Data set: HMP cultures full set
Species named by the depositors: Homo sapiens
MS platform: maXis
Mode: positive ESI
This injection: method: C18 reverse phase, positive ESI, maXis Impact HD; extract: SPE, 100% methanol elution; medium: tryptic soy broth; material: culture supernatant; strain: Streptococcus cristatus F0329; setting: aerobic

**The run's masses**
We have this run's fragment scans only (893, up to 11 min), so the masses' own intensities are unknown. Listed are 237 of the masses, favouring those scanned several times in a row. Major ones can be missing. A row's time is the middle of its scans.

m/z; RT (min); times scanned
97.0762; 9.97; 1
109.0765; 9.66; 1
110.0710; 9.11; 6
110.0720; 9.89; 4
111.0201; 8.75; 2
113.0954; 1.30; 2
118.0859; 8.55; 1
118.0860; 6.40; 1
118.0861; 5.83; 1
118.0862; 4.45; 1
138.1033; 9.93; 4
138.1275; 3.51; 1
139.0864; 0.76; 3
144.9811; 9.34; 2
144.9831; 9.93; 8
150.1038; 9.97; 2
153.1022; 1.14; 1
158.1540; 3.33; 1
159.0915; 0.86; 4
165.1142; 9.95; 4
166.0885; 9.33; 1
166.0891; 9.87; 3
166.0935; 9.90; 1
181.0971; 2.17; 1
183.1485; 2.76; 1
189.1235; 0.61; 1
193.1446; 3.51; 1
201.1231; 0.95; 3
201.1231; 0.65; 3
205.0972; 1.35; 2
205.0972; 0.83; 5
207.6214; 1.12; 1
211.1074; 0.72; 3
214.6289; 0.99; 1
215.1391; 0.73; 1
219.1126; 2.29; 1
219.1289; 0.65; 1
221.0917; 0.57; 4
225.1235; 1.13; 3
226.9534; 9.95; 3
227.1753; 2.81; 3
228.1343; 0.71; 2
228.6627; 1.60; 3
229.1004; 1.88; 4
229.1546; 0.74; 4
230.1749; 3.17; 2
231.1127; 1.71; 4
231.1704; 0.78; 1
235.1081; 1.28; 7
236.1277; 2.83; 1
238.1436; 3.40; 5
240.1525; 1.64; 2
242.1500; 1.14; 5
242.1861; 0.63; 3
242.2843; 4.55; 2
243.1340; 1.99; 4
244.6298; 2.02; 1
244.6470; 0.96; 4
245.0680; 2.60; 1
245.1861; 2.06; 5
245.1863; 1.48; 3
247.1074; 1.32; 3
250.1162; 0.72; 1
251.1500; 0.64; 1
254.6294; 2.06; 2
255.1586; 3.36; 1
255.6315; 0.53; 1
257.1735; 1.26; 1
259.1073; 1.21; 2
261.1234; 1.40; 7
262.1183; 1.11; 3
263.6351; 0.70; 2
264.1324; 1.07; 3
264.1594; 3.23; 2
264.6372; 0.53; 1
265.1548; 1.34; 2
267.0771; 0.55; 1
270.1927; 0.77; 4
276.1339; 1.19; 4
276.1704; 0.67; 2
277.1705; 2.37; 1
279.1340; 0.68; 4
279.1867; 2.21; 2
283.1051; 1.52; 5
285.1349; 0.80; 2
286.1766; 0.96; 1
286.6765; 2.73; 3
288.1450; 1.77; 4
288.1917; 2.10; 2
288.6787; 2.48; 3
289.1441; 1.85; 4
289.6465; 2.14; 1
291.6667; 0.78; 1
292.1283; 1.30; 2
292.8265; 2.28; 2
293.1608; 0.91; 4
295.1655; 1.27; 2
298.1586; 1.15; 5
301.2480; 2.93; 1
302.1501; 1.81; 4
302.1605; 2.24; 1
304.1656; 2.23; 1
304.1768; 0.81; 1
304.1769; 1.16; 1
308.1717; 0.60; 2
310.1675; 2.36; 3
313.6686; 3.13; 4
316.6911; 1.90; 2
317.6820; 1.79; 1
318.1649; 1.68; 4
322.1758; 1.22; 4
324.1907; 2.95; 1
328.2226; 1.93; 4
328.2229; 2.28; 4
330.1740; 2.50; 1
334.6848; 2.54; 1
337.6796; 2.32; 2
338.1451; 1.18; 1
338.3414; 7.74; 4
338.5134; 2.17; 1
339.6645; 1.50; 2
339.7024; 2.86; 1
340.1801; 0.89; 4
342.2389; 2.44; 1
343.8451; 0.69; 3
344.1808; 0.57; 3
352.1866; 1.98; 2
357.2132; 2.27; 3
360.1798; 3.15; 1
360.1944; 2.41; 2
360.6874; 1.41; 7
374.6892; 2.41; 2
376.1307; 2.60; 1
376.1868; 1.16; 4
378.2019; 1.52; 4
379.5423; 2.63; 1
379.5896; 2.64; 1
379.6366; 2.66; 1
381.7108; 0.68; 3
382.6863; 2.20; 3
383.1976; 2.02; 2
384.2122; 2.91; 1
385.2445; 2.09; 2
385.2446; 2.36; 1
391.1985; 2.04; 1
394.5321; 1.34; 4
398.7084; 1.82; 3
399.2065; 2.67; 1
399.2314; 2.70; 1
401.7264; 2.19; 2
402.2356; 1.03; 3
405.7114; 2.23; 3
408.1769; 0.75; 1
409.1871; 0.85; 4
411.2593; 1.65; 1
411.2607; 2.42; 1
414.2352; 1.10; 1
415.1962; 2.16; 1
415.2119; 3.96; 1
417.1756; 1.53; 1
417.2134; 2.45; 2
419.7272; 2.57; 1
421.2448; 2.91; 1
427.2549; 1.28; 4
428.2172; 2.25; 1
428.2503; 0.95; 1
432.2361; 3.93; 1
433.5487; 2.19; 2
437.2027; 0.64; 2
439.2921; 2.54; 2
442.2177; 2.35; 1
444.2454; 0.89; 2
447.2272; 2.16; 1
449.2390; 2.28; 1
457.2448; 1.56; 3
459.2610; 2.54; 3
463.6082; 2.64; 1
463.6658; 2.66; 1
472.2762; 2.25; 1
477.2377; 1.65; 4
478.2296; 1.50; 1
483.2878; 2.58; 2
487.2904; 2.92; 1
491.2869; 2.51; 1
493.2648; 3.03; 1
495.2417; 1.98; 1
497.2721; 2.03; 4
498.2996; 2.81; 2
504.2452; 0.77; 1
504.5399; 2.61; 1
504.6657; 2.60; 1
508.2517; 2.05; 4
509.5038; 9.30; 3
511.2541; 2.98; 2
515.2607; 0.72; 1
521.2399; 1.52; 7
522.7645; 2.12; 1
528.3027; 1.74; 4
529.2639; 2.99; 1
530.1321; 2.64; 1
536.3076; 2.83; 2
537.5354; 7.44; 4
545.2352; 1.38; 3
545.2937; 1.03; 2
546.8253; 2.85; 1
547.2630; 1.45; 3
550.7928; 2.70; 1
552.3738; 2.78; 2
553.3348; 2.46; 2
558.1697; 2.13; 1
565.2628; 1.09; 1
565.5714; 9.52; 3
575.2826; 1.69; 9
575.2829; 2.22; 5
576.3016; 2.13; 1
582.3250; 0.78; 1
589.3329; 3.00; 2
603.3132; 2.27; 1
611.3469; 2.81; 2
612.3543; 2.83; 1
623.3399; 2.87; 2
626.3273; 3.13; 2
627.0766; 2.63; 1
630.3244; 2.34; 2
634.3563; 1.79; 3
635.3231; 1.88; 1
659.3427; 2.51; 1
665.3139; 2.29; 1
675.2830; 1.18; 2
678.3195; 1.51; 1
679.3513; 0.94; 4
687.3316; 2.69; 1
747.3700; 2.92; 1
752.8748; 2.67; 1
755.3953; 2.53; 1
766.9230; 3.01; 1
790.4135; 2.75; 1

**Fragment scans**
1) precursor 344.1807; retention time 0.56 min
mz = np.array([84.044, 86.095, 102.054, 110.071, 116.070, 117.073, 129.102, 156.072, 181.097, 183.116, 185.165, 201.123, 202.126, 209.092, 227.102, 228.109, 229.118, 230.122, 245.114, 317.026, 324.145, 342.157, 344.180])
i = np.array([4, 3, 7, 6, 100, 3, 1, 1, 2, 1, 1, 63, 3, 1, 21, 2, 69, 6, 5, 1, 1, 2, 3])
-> Tentatively Val-Glu-Pro, CC(C)C(N)C(=O)NC(CCC(=O)O)C(=O)N1CCCC1C(=O)O or a related isomer (C15H25N3O6, [M+H]+). Likely class: Carboxylic acids and derivatives.
Assigned peaks: m/z 344.180 precursor | m/z 245.114 C10H17N2O5+ (C5H9NO lost) | m/z 229.118 C10H17N2O4+ | m/z 227.102 C10H15N2O4+ | m/z 201.123 C9H17N2O3+ | m/z 116.070 C5H10NO2+ | m/z 110.071 C5H8N3+ | m/z 102.054 C4H8NO2+

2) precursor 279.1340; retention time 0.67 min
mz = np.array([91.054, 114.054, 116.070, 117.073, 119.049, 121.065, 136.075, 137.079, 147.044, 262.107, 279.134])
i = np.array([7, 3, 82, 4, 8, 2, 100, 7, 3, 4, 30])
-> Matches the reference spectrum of tyrosyl-proline. Formula C14H18N2O4, ion [M+H]+, structure NC(Cc1ccc(O)cc1)C(=O)N1CCCC1C(=O)O. Compound class: Organic acids and derivatives / Carboxylic acids and derivatives.
Assigned peaks: m/z 279.134 precursor | m/z 262.107 C14H16NO4+ (NH3 lost) | m/z 147.044 C9H7O2+ | m/z 136.075 C8H10NO+ tyrosine immonium | m/z 121.065 C8H9O+ | m/z 119.049 C8H7O+ | m/z 116.070 C5H10NO2+ (*N1CCCC1C(=O)O) | m/z 114.054 C5H8NO2+ (*N1CCCC1C(=O)O) | m/z 91.054 C7H7+ benzyl/tropylium

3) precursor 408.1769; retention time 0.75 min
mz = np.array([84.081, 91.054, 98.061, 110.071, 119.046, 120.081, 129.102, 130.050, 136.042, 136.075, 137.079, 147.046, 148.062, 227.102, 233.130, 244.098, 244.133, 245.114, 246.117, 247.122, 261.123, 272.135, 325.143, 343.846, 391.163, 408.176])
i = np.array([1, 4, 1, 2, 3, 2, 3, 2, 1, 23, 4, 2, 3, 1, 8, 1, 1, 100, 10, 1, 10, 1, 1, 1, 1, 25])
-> Likely Tyr-Pro-Glu, NC(Cc1ccc(O)cc1)C(=O)N1CCCC1C(=O)NC(CCC(=O)O)C(=O)O or a close isomer (C19H25N3O7, [M+H]+). Likely class: Polypeptides.
Assigned peaks: m/z 408.176 precursor | m/z 261.123 C14H17N2O3+ | m/z 245.114 C10H17N2O5+ | m/z 136.075 C8H10NO+ | m/z 91.054 C7H7+

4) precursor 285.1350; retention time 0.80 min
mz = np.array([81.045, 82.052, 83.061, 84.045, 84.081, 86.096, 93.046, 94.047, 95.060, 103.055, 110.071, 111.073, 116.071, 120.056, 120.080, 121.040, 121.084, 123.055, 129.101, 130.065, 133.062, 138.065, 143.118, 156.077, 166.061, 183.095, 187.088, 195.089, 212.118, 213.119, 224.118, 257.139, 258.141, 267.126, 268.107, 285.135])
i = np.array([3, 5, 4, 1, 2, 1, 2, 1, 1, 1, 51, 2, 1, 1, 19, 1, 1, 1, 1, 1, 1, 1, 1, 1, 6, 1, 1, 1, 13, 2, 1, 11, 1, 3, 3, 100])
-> Likely CYCLO(-HIS-PHE), O=C1NC(Cc2cnc[nH]2)C(=O)NC1Cc1ccccc1 or a close isomer (C15H16N4O2, [M+H]+). Likely class: Carboxylic acids and derivatives.
Assigned peaks: m/z 285.135 precursor | m/z 268.107 C15H14N3O2+ (NH3 lost) | m/z 257.139 C14H17N4O+ (CO lost) | m/z 212.118 C13H14N3+ (C2H3NO2 lost) | m/z 166.061 C7H8N3O2+ | m/z 110.071 C5H8N3+ | m/z 93.046 C5H5N2+ | m/z 83.061 C4H7N2+ | m/z 81.045 C4H5N2+

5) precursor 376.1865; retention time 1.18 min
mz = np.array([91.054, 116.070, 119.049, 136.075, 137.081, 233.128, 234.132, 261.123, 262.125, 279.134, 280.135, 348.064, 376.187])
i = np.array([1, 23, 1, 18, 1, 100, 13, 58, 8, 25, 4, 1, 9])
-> Likely Pro-Tyr-Pro, O=C(NC(Cc1ccc(O)cc1)C(=O)N1CCCC1C(=O)O)C1CCCN1 or a close isomer (C19H25N3O5, [M+H]+).
Assigned peaks: m/z 376.187 precursor | m/z 279.134 C14H19N2O4+ (C5H7NO lost) | m/z 261.123 C14H17N2O3+ | m/z 233.128 C13H17N2O2+ | m/z 136.075 C8H10NO+ | m/z 116.070 C5H10NO2+

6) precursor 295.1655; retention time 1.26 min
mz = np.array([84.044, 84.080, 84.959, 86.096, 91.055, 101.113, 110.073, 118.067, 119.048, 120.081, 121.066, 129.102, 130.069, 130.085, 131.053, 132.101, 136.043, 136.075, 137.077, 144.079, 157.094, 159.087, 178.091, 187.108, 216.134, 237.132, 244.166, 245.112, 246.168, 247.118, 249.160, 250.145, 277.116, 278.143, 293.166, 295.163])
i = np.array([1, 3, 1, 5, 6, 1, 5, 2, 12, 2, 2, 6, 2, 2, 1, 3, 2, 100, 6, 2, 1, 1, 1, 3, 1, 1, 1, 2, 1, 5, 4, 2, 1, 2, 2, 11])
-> Tentative: H-Tyr-Leu-OH (C15H22N2O4, [M+H]+), CC(C)CC(NC(=O)C(N)Cc1ccc(O)cc1)C(=O)O, or a close isomer. Ambiguous: H-Tyr-Ile-OH (CCC(C)C(NC(=O)C(N)Cc1ccc(O)cc1)C(=O)O) fits too. Belongs to Organic acids and derivatives > Carboxylic acids and derivatives.
Assigned peaks: m/z 295.163 precursor | m/z 249.160 C14H21N2O2+ (CH2O2 lost) | m/z 136.075 C8H10NO+ | m/z 132.101 C6H14NO2+ | m/z 130.085 C6H12NO2+ | m/z 119.048 C8H7O+ | m/z 91.055 C7H7+ | m/z 86.096 C5H12N+

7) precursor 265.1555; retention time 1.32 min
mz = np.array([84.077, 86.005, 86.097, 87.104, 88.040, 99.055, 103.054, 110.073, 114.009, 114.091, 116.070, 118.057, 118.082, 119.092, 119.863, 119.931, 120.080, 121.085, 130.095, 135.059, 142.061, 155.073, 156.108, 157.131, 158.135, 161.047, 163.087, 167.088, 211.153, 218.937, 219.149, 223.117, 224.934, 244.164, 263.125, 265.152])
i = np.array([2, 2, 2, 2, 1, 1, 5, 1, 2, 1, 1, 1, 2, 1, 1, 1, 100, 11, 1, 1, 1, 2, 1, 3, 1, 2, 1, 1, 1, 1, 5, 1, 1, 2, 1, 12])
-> Likely Phenylalanylvaline, CC(C)C(NC(=O)C(N)Cc1ccccc1)C(=O)O or a close isomer (C14H20N2O3, [M+H]+). Likely class: Carboxylic acids and derivatives.
Assigned peaks: m/z 265.152 precursor | m/z 219.149 C13H19N2O+ (CH2O2 lost) | m/z 103.054 C8H7+

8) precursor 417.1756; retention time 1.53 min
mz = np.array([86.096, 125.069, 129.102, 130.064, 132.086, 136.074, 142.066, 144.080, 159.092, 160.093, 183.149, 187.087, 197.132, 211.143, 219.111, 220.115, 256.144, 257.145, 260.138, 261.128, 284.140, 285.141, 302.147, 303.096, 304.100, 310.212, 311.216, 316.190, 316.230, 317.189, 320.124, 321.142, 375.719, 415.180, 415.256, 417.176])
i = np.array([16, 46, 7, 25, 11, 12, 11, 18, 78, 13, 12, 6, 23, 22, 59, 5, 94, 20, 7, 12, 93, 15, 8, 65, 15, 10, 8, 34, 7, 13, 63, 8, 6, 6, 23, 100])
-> Likely O=C(O)CC(NC(=O)C(Cc1c[nH]c2ccccc12)NC(=O)C1CCCN1)C(=O)O or a close isomer (C20H24N4O6, [M+H]+).
Assigned peaks: m/z 417.176 precursor | m/z 321.142 C16H21N2O5+ (C4H4N2O lost) | m/z 320.124 C15H18N3O5+ (C5H7NO lost) | m/z 316.190 C17H24N4O2+• | m/z 303.096 C15H15N2O5+ | m/z 260.138 C14H18N3O2+ | m/z 256.144 C15H18N3O+ | m/z 219.111 C12H15N2O2+ | m/z 211.143 C11H19N2O2+ | m/z 197.132 C15H17+ | m/z 187.087 C11H11N2O+ | m/z 183.149 C10H19N2O+ | m/z 159.092 C10H11N2+ | m/z 144.080 C10H10N+ | m/z 130.064 C9H8N+ | m/z 129.102 C6H13N2O+ | m/z 86.096 C5H12N+

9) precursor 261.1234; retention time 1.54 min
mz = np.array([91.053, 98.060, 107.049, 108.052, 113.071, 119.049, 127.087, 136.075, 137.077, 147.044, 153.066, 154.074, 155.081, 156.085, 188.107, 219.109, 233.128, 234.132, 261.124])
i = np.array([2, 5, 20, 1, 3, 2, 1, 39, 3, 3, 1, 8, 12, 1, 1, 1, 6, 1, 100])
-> Putatively cyclo(tyrosyl-prolyl) (C14H16N2O3, [M+H]+): O=C1C(Cc2ccc(O)cc2)N=C(O)C2CCCN12 A positional isomer or stereoisomer could give the same spectrum. Class: Organic acids and derivatives > Carboxylic acids and derivatives.
Assigned peaks: m/z 261.124 precursor | m/z 233.128 C13H17N2O2+ (CO lost) | m/z 188.107 C12H14NO+ (C2H3NO2 lost) | m/z 155.081 C7H11N2O2+ (*C1N=C(O)C2CCCN2C1=O) | m/z 154.074 C7H10N2O2+• | m/z 153.066 C7H9N2O2+ (*C1N=C(O)C2CCCN2C1=O) | m/z 147.044 C9H7O2+ | m/z 136.075 C8H10NO+ tyrosine immonium | m/z 127.087 C6H11N2O+ | m/z 119.049 C8H7O+ | m/z 113.071 C5H9N2O+ | m/z 107.049 C7H7O+ hydroxybenzyl | m/z 98.060 C5H8NO+ | m/z 91.053 C7H7+ benzyl/tropylium

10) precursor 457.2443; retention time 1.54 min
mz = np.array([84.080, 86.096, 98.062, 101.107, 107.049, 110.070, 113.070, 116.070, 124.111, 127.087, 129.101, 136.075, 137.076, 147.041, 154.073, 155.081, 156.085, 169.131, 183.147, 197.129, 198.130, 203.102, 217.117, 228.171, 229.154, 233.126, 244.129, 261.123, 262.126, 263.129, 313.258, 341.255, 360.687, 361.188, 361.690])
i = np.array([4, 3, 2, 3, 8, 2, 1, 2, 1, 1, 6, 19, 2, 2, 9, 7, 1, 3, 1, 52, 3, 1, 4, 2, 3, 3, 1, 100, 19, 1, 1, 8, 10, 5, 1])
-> Tentatively Mabetailiamide, CC(C)C1NC(=O)C2CCCN2C(=O)C(Cc2ccc(O)cc2)NC(=O)C2CCCN2C1=O or a related isomer (C24H32N4O5, [M+H]+). Likely class: Carboxylic acids and derivatives.
Assigned peaks: m/z 341.255 C22H33N2O+ | m/z 261.123 C14H17N2O3+ | m/z 197.129 C10H17N2O2+ | m/z 155.081 C7H11N2O2+ | m/z 136.075 C8H10NO+ | m/z 129.101 C6H13N2O+ | m/z 107.049 C7H7O+

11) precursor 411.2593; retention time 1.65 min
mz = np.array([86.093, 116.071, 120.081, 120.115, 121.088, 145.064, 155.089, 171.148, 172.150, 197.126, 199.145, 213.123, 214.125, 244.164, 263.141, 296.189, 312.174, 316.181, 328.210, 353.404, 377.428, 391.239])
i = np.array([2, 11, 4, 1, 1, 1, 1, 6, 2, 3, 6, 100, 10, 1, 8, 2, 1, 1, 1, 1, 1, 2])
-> Likely CC(C)C(N)C(=O)NC(C(=O)N1CCCC1C(=O)N1CCCC1C(=O)O)C(C)C or a close isomer (C20H34N4O5, [M+H]+). Likely class: Polypeptides.
Assigned peaks: m/z 213.123 C10H17N2O3+ | m/z 199.145 C10H19N2O2+ | m/z 171.148 C9H19N2O+ | m/z 116.071 C5H10NO2+

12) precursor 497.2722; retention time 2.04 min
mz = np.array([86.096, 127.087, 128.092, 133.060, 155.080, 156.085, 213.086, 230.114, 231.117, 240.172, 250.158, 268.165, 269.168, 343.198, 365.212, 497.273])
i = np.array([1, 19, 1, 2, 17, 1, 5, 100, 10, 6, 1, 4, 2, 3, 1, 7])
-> Tentatively CCC(C)C(NC(=O)C1CCCN1C(=O)CN)C(=O)N1CCCC1C(=O)NC(CC(N)=O)C(=O)O or a related isomer (C22H36N6O7, [M+H]+). Likely class: Polypeptides.
Assigned peaks: m/z 497.273 precursor | m/z 230.114 C9H16N3O4+ | m/z 155.080 C7H11N2O2+ | m/z 127.087 C6H11N2O+

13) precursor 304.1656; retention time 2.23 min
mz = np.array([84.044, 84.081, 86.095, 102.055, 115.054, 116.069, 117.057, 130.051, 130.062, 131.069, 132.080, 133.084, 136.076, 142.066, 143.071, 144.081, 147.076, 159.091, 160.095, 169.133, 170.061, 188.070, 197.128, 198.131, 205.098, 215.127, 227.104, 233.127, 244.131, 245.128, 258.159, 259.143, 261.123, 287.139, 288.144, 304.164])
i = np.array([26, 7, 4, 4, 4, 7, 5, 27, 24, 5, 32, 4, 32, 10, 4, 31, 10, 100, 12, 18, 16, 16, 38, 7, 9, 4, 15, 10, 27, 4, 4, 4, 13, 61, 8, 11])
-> Tentatively Val-trp, CC(C)C(N)C(=O)NC(Cc1c[nH]c2ccccc12)C(=O)O or a related isomer (C16H21N3O3, [M+H]+). Likely class: Carboxylic acids and derivatives.
Candidates for C16H21N3O3 [M+H]+, with the chance of each: 20% Val-trp, CC(C)C(N)C(=O)NC(Cc1c[nH]c2ccccc12)C(=O)O | 17% tryptophylvaline, CC(C)C(NC(=O)C(N)Cc1c[nH]c2ccccc12)C(=O)O | 63% something else
Assigned peaks: m/z 304.164 precursor | m/z 287.139 C16H19N2O3+ (NH3 lost) | m/z 261.123 C14H17N2O3+ (C2H5N lost) | m/z 244.131 C15H18NO2+ (CH4N2O lost) | m/z 233.127 C13H17N2O2+ (C3H5NO lost) | m/z 227.104 C13H13N3O+• | m/z 205.098 C11H13N2O2+ (C5H9NO lost) | m/z 197.128 C10H17N2O2+ | m/z 188.070 C11H10NO2+ | m/z 170.061 C11H8NO+ | m/z 169.133 C9H17N2O+ | m/z 159.091 C10H11N2+ | m/z 147.076 C5H11N2O3+ | m/z 144.081 C10H10N+ | m/z 136.076 C8H10NO+ | m/z 132.080 C9H10N+ | m/z 131.069 C6H11O3+ | m/z 130.051 C8H6N2+• | m/z 115.054 C9H7+ | m/z 102.055 C4H8NO2+ | m/z 86.095 C5H12N+ | m/z 84.081 C5H10N+ | m/z 84.044 C4H6NO+

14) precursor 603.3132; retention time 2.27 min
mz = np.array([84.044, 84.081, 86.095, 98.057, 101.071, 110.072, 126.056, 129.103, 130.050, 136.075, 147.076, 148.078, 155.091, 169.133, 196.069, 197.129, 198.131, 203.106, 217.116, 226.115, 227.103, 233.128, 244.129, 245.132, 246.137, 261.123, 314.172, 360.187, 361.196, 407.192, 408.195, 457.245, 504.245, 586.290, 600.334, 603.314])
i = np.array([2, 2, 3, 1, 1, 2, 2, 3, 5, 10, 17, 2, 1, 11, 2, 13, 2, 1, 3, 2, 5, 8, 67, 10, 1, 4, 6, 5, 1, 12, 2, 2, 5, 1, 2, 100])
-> Likely CC(C)C(N)C(=O)N1CCCC1C(=O)NC(Cc1ccc(O)cc1)C(=O)N1CCCC1C(=O)NC(CCC(N)=O)C(=O)O or a close isomer (C29H42N6O8, [M+H]+). Likely class: Polypeptides.
Assigned peaks: m/z 603.314 precursor | m/z 504.245 C24H34N5O7+ (C5H9NO lost) | m/z 407.192 C19H27N4O6+ | m/z 360.187 C14H26N5O6+ | m/z 261.123 C14H17N2O3+ | m/z 244.129 C10H18N3O4+ | m/z 233.128 C13H17N2O2+ | m/z 197.129 C10H17N2O2+ | m/z 169.133 C9H17N2O+ | m/z 147.076 C5H11N2O3+ | m/z 136.075 C8H10NO+ | m/z 130.050 C5H8NO3+ | m/z 129.103 C6H13N2O+

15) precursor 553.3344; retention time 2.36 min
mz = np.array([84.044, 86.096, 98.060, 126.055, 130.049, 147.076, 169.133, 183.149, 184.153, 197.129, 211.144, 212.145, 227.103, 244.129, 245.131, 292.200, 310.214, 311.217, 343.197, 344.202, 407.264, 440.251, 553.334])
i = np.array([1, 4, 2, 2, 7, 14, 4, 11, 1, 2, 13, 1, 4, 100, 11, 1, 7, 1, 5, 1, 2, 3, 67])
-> Tentatively CC(C)CC(N)C(=O)N1CCCC1C(=O)NC(C(=O)N1CCCC1C(=O)NC(CCC(N)=O)C(=O)O)C(C)C or a related isomer (C26H44N6O7, [M+H]+).
Assigned peaks: m/z 553.334 precursor | m/z 343.197 C15H27N4O5+ | m/z 244.129 C10H18N3O4+ | m/z 211.144 C11H19N2O2+ | m/z 183.149 C10H19N2O+ | m/z 147.076 C5H11N2O3+ | m/z 130.049 C5H8NO3+ | m/z 86.096 C5H12N+

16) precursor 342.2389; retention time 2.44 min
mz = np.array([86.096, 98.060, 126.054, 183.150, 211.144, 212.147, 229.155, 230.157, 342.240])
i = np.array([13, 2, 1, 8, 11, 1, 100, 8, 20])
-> C17H31N3O4, seen as [M+H]+. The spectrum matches diprotin A, CCC(C)C(N)C(=O)N1CCCC1C(=O)NC(C(=O)O)C(C)CC (MSI level 2). Stereochemistry is not determined. Compound class: Organic acids and derivatives / Carboxylic acids and derivatives.
Assigned peaks: m/z 342.240 precursor | m/z 229.155 C11H21N2O3+ | m/z 211.144 C11H19N2O2+ | m/z 183.150 C10H19N2O+ | m/z 126.054 C6H8NO2+ | m/z 98.060 C5H8NO+ | m/z 86.096 C5H12N+

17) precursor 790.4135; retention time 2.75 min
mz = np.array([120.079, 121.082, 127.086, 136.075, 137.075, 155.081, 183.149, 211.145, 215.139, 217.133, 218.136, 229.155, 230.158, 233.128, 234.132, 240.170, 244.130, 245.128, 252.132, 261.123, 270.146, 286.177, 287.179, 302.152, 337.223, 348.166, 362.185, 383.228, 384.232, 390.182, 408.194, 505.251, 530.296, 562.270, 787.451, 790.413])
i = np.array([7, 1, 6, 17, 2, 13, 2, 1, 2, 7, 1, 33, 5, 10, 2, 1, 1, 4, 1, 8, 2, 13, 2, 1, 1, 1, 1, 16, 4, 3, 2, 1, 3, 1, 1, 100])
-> Likely CCC(C)C(NC(=O)C1CCCN1C(=O)CNC(=O)C1CCCN1C(=O)C(Cc1ccccc1)NC(=O)C1CCCN1C(=O)C(N)Cc1ccc(O)cc1)C(=O)O or a close isomer (C41H55N7O9, [M+H]+).
Assigned peaks: m/z 790.413 precursor | m/z 302.152 C21H20NO+ | m/z 261.123 C14H17N2O3+ | m/z 245.128 C14H17N2O2+ | m/z 240.170 C12H22N3O2+ | m/z 233.128 C13H17N2O2+ | m/z 229.155 C11H21N2O3+ | m/z 217.133 C13H17N2O+ | m/z 215.139 C10H19N2O3+ | m/z 183.149 C10H19N2O+ | m/z 155.081 C7H11N2O2+ | m/z 136.075 C8H10NO+ | m/z 127.086 C6H11N2O+

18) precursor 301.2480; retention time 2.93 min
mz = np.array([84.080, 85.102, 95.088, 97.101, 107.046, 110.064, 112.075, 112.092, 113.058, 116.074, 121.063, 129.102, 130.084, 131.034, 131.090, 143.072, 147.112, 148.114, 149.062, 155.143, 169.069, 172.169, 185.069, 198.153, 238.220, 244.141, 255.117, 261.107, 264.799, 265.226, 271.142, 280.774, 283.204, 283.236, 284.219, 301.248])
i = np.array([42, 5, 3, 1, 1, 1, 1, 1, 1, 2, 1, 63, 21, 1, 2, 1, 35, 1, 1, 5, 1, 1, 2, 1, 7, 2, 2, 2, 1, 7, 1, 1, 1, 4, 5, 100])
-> [M+H]+ of C16H32N2O3; best candidate, uncertain: Lys-C10:0, CCCCCCCCCC(=O)NC(CCCCN)C(=O)O. Likely class: Carboxylic acids and derivatives.
Candidates for C16H32N2O3 [M+H]+, with the chance of each: 63% Lys-C10:0, CCCCCCCCCC(=O)NC(CCCCN)C(=O)O | 37% something else
Assigned peaks: m/z 301.248 precursor | m/z 284.219 C16H30NO3+ (NH3 lost) | m/z 283.236 C16H31N2O2+ (H2O lost) | m/z 265.226 C16H29N2O+ (2 H2O lost) | m/z 155.143 C10H19O+ | m/z 147.112 C6H15N2O2+ | m/z 129.102 C6H13N2O+ | m/z 85.102 C6H13+ | m/z 84.080 C5H10N+

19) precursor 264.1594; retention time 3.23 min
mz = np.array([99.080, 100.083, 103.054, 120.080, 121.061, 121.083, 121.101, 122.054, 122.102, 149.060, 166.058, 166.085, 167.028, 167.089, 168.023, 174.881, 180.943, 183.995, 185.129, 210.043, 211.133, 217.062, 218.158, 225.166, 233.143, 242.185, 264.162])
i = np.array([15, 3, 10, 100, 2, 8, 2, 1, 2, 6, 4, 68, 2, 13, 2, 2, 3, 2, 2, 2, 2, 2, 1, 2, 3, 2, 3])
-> Neutral formula C15H21NO3 ([M+H]+); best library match Phe-C6:0, SMILES CCCCCC(=O)NC(Cc1ccccc1)C(=O)O. Stereochemistry is not determined.
Assigned peaks: m/z 166.085 C9H12NO2+ (*NC(Cc1ccccc1)C(=O)O) | m/z 149.060 C9H9O2+ (*C(Cc1ccccc1)C(=O)O) | m/z 103.054 C8H7+ | m/z 99.080 C6H11O+ (*C(=O)CCCCC)

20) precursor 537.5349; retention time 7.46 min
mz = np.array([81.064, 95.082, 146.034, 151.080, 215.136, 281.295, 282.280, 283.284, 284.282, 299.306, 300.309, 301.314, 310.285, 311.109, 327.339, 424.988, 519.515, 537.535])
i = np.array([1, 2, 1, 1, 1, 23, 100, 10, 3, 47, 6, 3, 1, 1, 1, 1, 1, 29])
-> Tentatively N-[2-(hexadecanoylamino)ethyl]hexadecanamide, CCCCCCCCCCCCCCCC(=O)NCCNC(=O)CCCCCCCCCCCCCCC or a related isomer (C34H68N2O2, [M+H]+). Likely class: Fatty Acyls.
Assigned peaks: m/z 537.535 precursor | m/z 299.306 C18H39N2O+ | m/z 282.280 C18H36NO+ | m/z 281.295 C18H37N2+

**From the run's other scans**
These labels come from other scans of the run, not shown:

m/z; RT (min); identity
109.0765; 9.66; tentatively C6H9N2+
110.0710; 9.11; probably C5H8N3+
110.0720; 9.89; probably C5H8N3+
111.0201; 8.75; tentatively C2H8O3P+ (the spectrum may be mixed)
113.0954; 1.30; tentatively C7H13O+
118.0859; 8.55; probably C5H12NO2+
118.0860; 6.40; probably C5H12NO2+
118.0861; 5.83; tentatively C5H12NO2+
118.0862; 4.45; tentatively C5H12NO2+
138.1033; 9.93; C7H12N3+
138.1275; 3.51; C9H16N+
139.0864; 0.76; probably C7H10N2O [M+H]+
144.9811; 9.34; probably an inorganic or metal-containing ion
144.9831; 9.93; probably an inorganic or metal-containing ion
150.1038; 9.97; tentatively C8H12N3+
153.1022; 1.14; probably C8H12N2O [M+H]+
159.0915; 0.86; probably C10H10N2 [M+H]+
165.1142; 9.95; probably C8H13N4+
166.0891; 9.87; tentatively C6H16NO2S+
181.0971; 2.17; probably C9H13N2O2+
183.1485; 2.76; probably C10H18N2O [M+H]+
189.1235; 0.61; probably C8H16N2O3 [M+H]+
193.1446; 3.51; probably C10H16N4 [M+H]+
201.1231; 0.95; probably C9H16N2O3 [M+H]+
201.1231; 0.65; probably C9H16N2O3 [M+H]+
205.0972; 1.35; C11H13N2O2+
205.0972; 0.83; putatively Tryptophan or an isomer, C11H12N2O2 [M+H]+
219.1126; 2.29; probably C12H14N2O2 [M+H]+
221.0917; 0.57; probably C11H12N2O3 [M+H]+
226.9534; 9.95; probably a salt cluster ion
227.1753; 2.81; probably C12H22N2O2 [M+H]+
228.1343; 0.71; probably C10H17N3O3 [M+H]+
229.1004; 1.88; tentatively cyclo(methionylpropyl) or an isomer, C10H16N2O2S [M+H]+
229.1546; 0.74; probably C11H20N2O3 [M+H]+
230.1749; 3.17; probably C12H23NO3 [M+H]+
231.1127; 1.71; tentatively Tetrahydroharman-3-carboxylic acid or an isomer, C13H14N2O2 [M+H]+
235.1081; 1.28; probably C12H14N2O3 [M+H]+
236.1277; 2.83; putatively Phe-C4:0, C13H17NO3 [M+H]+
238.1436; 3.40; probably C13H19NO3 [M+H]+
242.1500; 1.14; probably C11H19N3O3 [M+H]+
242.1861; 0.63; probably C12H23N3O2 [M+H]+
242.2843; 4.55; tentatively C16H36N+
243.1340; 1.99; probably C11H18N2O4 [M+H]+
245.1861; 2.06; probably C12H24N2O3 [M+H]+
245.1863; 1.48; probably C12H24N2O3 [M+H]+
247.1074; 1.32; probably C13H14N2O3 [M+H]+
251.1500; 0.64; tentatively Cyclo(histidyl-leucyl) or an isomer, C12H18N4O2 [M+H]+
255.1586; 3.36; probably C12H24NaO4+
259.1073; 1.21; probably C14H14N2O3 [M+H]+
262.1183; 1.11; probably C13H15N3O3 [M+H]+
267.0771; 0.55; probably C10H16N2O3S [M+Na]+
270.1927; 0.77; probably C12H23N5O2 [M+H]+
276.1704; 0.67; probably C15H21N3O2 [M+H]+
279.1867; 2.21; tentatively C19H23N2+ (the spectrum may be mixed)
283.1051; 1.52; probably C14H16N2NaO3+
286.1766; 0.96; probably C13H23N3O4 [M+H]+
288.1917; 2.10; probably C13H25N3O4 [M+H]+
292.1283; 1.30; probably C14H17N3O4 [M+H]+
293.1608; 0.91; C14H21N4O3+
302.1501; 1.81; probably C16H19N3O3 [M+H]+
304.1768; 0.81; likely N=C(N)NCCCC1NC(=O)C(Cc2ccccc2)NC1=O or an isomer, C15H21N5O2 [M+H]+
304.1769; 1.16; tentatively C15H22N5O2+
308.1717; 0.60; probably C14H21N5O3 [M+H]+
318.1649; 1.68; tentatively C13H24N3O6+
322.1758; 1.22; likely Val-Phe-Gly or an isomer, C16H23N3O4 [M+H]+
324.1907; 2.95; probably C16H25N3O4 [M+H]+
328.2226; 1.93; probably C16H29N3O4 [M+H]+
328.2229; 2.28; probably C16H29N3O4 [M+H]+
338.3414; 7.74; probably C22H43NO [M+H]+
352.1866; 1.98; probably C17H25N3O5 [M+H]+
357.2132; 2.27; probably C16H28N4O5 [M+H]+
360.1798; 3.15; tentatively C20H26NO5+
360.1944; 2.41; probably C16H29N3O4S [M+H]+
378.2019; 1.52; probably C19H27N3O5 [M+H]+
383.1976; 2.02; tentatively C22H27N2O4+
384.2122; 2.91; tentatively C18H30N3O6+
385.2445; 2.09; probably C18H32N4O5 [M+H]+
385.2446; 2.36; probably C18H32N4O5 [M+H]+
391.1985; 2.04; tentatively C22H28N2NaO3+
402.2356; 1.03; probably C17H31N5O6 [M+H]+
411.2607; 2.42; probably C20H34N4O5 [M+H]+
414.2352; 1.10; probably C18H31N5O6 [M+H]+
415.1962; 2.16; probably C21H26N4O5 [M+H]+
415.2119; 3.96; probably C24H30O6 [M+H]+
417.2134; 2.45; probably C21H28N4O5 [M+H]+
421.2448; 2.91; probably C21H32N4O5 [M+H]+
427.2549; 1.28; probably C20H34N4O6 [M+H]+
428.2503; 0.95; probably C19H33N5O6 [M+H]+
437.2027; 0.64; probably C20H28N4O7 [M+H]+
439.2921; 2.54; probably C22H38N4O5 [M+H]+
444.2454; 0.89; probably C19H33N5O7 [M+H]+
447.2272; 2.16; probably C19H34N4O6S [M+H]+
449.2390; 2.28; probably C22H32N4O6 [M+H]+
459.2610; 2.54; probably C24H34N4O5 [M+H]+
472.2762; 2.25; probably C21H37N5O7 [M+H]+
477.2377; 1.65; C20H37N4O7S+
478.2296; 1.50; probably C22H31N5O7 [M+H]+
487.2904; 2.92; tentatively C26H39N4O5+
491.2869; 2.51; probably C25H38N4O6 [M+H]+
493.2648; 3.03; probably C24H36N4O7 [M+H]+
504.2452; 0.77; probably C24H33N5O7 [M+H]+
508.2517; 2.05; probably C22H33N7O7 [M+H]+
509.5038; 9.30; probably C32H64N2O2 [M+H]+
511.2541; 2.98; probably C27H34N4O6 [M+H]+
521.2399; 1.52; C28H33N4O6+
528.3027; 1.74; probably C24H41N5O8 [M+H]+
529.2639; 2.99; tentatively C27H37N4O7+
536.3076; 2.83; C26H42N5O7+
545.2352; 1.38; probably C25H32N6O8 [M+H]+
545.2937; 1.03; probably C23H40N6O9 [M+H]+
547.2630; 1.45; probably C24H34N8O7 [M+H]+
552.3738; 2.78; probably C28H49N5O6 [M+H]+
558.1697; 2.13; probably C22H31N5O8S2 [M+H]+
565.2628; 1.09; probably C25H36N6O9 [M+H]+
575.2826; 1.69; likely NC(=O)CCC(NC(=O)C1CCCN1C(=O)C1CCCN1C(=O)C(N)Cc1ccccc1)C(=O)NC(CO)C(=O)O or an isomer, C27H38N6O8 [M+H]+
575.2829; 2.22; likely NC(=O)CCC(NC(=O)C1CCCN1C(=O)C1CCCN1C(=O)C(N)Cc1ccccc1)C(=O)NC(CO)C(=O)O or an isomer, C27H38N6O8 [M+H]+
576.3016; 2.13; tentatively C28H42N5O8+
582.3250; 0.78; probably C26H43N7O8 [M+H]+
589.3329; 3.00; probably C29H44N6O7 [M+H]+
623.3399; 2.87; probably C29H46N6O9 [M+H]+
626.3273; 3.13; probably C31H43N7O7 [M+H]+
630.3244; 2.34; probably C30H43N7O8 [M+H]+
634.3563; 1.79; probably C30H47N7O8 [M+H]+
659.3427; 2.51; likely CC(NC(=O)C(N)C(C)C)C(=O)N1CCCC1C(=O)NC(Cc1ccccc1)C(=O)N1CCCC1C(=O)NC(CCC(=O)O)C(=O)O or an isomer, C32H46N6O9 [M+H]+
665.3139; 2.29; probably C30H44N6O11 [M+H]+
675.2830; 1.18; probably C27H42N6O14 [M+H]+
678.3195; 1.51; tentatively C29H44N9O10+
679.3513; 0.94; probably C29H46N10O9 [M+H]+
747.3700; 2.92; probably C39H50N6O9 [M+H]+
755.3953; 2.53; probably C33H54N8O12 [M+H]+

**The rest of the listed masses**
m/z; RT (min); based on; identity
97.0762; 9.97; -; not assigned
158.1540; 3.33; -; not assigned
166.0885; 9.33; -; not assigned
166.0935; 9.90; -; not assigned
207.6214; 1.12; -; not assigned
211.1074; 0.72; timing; probably [M+H-NH3]+ of the molecule that gives 228.1343 (C10H17N3O3)
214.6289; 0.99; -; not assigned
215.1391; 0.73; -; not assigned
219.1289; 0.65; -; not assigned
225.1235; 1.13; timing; probably [M+H-NH3]+ of the molecule that gives 242.1500 (C11H19N3O3)
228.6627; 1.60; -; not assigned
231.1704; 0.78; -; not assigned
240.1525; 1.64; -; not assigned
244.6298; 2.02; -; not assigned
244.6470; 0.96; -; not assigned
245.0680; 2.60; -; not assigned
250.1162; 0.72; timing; probably [M+Na]+ of the molecule that gives 228.1343 (C10H17N3O3)
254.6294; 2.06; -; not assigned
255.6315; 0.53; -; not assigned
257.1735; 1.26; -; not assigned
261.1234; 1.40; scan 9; putatively cyclo(tyrosyl-prolyl), C14H16N2O3 [M+H]+
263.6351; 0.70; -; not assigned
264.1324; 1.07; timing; probably [M+Na]+ of the molecule that gives 242.1500 (C11H19N3O3)
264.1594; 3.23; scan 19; putatively Phe-C6:0, C15H21NO3 [M+H]+
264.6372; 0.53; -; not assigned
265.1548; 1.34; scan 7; likely Phenylalanylvaline or an isomer, C14H20N2O3 [M+H]+
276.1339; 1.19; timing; probably [M+NH4]+ of the molecule that gives 259.1073 (C14H14N2O3)
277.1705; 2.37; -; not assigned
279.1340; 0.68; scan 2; putatively tyrosyl-proline, C14H18N2O4 [M+H]+
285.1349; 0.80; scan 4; likely CYCLO(-HIS-PHE) or an isomer, C15H16N4O2 [M+H]+
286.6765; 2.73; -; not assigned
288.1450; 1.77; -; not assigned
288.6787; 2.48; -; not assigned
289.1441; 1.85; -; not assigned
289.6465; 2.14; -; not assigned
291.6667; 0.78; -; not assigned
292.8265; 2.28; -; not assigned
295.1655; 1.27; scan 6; tentatively H-Tyr-Leu-OH or an isomer, C15H22N2O4 [M+H]+
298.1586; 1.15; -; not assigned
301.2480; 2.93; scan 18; tentatively Lys-C10:0, C16H32N2O3 [M+H]+
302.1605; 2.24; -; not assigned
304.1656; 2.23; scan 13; tentatively Val-trp or an isomer, C16H21N3O3 [M+H]+
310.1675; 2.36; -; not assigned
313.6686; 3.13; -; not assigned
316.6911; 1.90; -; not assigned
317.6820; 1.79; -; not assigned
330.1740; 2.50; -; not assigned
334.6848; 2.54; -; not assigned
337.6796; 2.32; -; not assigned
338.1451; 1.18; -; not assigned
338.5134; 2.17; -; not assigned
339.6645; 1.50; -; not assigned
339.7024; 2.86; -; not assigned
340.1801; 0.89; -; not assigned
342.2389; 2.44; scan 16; putatively diprotin A or an isomer, C17H31N3O4 [M+H]+
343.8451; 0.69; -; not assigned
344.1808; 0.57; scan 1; tentatively Val-Glu-Pro or an isomer, C15H25N3O6 [M+H]+
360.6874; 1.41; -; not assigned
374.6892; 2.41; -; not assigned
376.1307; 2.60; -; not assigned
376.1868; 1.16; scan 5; likely Pro-Tyr-Pro or an isomer, C19H25N3O5 [M+H]+
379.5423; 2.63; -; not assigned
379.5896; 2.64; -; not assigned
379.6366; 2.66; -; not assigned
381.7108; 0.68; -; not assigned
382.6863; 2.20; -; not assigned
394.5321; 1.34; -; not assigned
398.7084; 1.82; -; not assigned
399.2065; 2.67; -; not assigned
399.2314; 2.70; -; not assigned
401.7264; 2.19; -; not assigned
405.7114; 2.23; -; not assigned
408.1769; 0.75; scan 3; likely Tyr-Pro-Glu or an isomer, C19H25N3O7 [M+H]+
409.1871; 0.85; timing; probably [2M+H]+ of the molecule that gives 205.0972 (putatively Tryptophan or an isomer)
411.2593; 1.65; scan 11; likely CC(C)C(N)C(=O)NC(C(=O)N1CCCC1C(=O)N1CCCC1C(=O)O)C(C)C or an isomer, C20H34N4O5 [M+H]+
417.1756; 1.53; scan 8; likely O=C(O)CC(NC(=O)C(Cc1c[nH]c2ccccc12)NC(=O)C1CCCN1)C(=O)O or an isomer, C20H24N4O6 [M+H]+
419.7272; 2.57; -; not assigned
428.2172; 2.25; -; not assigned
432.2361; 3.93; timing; probably [M+NH4]+ of the molecule that gives 415.2119 (C24H30O6)
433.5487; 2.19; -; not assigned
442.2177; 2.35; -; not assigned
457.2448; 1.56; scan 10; tentatively Mabetailiamide or an isomer, C24H32N4O5 [M+H]+
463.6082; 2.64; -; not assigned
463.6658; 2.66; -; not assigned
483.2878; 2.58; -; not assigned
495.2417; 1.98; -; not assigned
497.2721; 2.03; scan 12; tentatively CCC(C)C(NC(=O)C1CCCN1C(=O)CN)C(=O)N1CCCC1C(=O)NC(CC(N)=O)C(=O)O or an isomer, C22H36N6O7 [M+H]+
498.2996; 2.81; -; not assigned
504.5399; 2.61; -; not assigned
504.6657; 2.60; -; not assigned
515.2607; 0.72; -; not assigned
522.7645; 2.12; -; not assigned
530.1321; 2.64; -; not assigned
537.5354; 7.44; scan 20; tentatively N-[2-(hexadecanoylamino)ethyl]hexadecanamide or an isomer, C34H68N2O2 [M+H]+, usually a lab contaminant
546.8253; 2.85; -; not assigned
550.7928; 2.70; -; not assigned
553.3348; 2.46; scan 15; tentatively CC(C)CC(N)C(=O)N1CCCC1C(=O)NC(C(=O)N1CCCC1C(=O)NC(CCC(N)=O)C(=O)O)C(C)C or an isomer, C26H44N6O7 [M+H]+
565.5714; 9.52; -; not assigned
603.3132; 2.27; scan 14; likely CC(C)C(N)C(=O)N1CCCC1C(=O)NC(Cc1ccc(O)cc1)C(=O)N1CCCC1C(=O)NC(CCC(N)=O)C(=O)O or an isomer, C29H42N6O8 [M+H]+
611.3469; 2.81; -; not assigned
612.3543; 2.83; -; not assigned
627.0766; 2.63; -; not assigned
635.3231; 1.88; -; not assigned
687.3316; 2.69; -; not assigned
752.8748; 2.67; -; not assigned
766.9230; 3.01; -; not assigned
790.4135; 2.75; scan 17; likely CCC(C)C(NC(=O)C1CCCN1C(=O)CNC(=O)C1CCCN1C(=O)C(Cc1ccccc1)NC(=O)C1CCCN1C(=O)C(N)Cc1ccc(O)cc1)C(=O)O or an isomer, C41H55N7O9 [M+H]+

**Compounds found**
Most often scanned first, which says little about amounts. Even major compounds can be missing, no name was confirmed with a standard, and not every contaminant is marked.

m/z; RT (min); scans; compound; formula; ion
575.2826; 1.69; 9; likely NC(=O)CCC(NC(=O)C1CCCN1C(=O)C1CCCN1C(=O)C(N)Cc1ccccc1)C(=O)NC(CO)C(=O)O or an isomer; C27H38N6O8; [M+H]+
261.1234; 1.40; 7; putatively cyclo(tyrosyl-prolyl); C14H16N2O3; [M+H]+
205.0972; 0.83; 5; putatively Tryptophan or an isomer; C11H12N2O2; [M+H]+
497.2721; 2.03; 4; tentatively CCC(C)C(NC(=O)C1CCCN1C(=O)CN)C(=O)N1CCCC1C(=O)NC(CC(N)=O)C(=O)O or an isomer; C22H36N6O7; [M+H]+
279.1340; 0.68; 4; putatively tyrosyl-proline; C14H18N2O4; [M+H]+
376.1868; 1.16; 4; likely Pro-Tyr-Pro or an isomer; C19H25N3O5; [M+H]+
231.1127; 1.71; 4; tentatively Tetrahydroharman-3-carboxylic acid or an isomer; C13H14N2O2; [M+H]+
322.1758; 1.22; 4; likely Val-Phe-Gly or an isomer; C16H23N3O4; [M+H]+
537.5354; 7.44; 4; tentatively N-[2-(hexadecanoylamino)ethyl]hexadecanamide or an isomer, usually a lab contaminant; C34H68N2O2; [M+H]+
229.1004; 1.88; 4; tentatively cyclo(methionylpropyl) or an isomer; C10H16N2O2S; [M+H]+
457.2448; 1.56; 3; tentatively Mabetailiamide or an isomer; C24H32N4O5; [M+H]+
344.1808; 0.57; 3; tentatively Val-Glu-Pro or an isomer; C15H25N3O6; [M+H]+
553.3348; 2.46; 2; tentatively CC(C)CC(N)C(=O)N1CCCC1C(=O)NC(C(=O)N1CCCC1C(=O)NC(CCC(N)=O)C(=O)O)C(C)C or an isomer; C26H44N6O7; [M+H]+
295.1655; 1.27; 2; tentatively H-Tyr-Leu-OH or an isomer; C15H22N2O4; [M+H]+
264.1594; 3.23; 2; putatively Phe-C6:0; C15H21NO3; [M+H]+
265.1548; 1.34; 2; likely Phenylalanylvaline or an isomer; C14H20N2O3; [M+H]+
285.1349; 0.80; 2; likely CYCLO(-HIS-PHE) or an isomer; C15H16N4O2; [M+H]+
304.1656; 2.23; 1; tentatively Val-trp or an isomer; C16H21N3O3; [M+H]+
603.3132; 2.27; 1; likely CC(C)C(N)C(=O)N1CCCC1C(=O)NC(Cc1ccc(O)cc1)C(=O)N1CCCC1C(=O)NC(CCC(N)=O)C(=O)O or an isomer; C29H42N6O8; [M+H]+
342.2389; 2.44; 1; putatively diprotin A or an isomer; C17H31N3O4; [M+H]+
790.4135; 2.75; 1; likely CCC(C)C(NC(=O)C1CCCN1C(=O)CNC(=O)C1CCCN1C(=O)C(Cc1ccccc1)NC(=O)C1CCCN1C(=O)C(N)Cc1ccc(O)cc1)C(=O)O or an isomer; C41H55N7O9; [M+H]+
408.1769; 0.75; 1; likely Tyr-Pro-Glu or an isomer; C19H25N3O7; [M+H]+
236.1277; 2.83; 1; putatively Phe-C4:0; C13H17NO3; [M+H]+
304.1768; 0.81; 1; likely N=C(N)NCCCC1NC(=O)C(Cc2ccccc2)NC1=O or an isomer; C15H21N5O2; [M+H]+
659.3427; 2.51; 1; likely CC(NC(=O)C(N)C(C)C)C(=O)N1CCCC1C(=O)NC(Cc1ccccc1)C(=O)N1CCCC1C(=O)NC(CCC(=O)O)C(=O)O or an isomer; C32H46N6O9; [M+H]+
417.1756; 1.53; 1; likely O=C(O)CC(NC(=O)C(Cc1c[nH]c2ccccc12)NC(=O)C1CCCN1)C(=O)O or an isomer; C20H24N4O6; [M+H]+
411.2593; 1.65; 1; likely CC(C)C(N)C(=O)NC(C(=O)N1CCCC1C(=O)N1CCCC1C(=O)O)C(C)C or an isomer; C20H34N4O5; [M+H]+
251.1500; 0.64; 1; tentatively Cyclo(histidyl-leucyl) or an isomer; C12H18N4O2; [M+H]+
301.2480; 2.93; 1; tentatively Lys-C10:0; C16H32N2O3; [M+H]+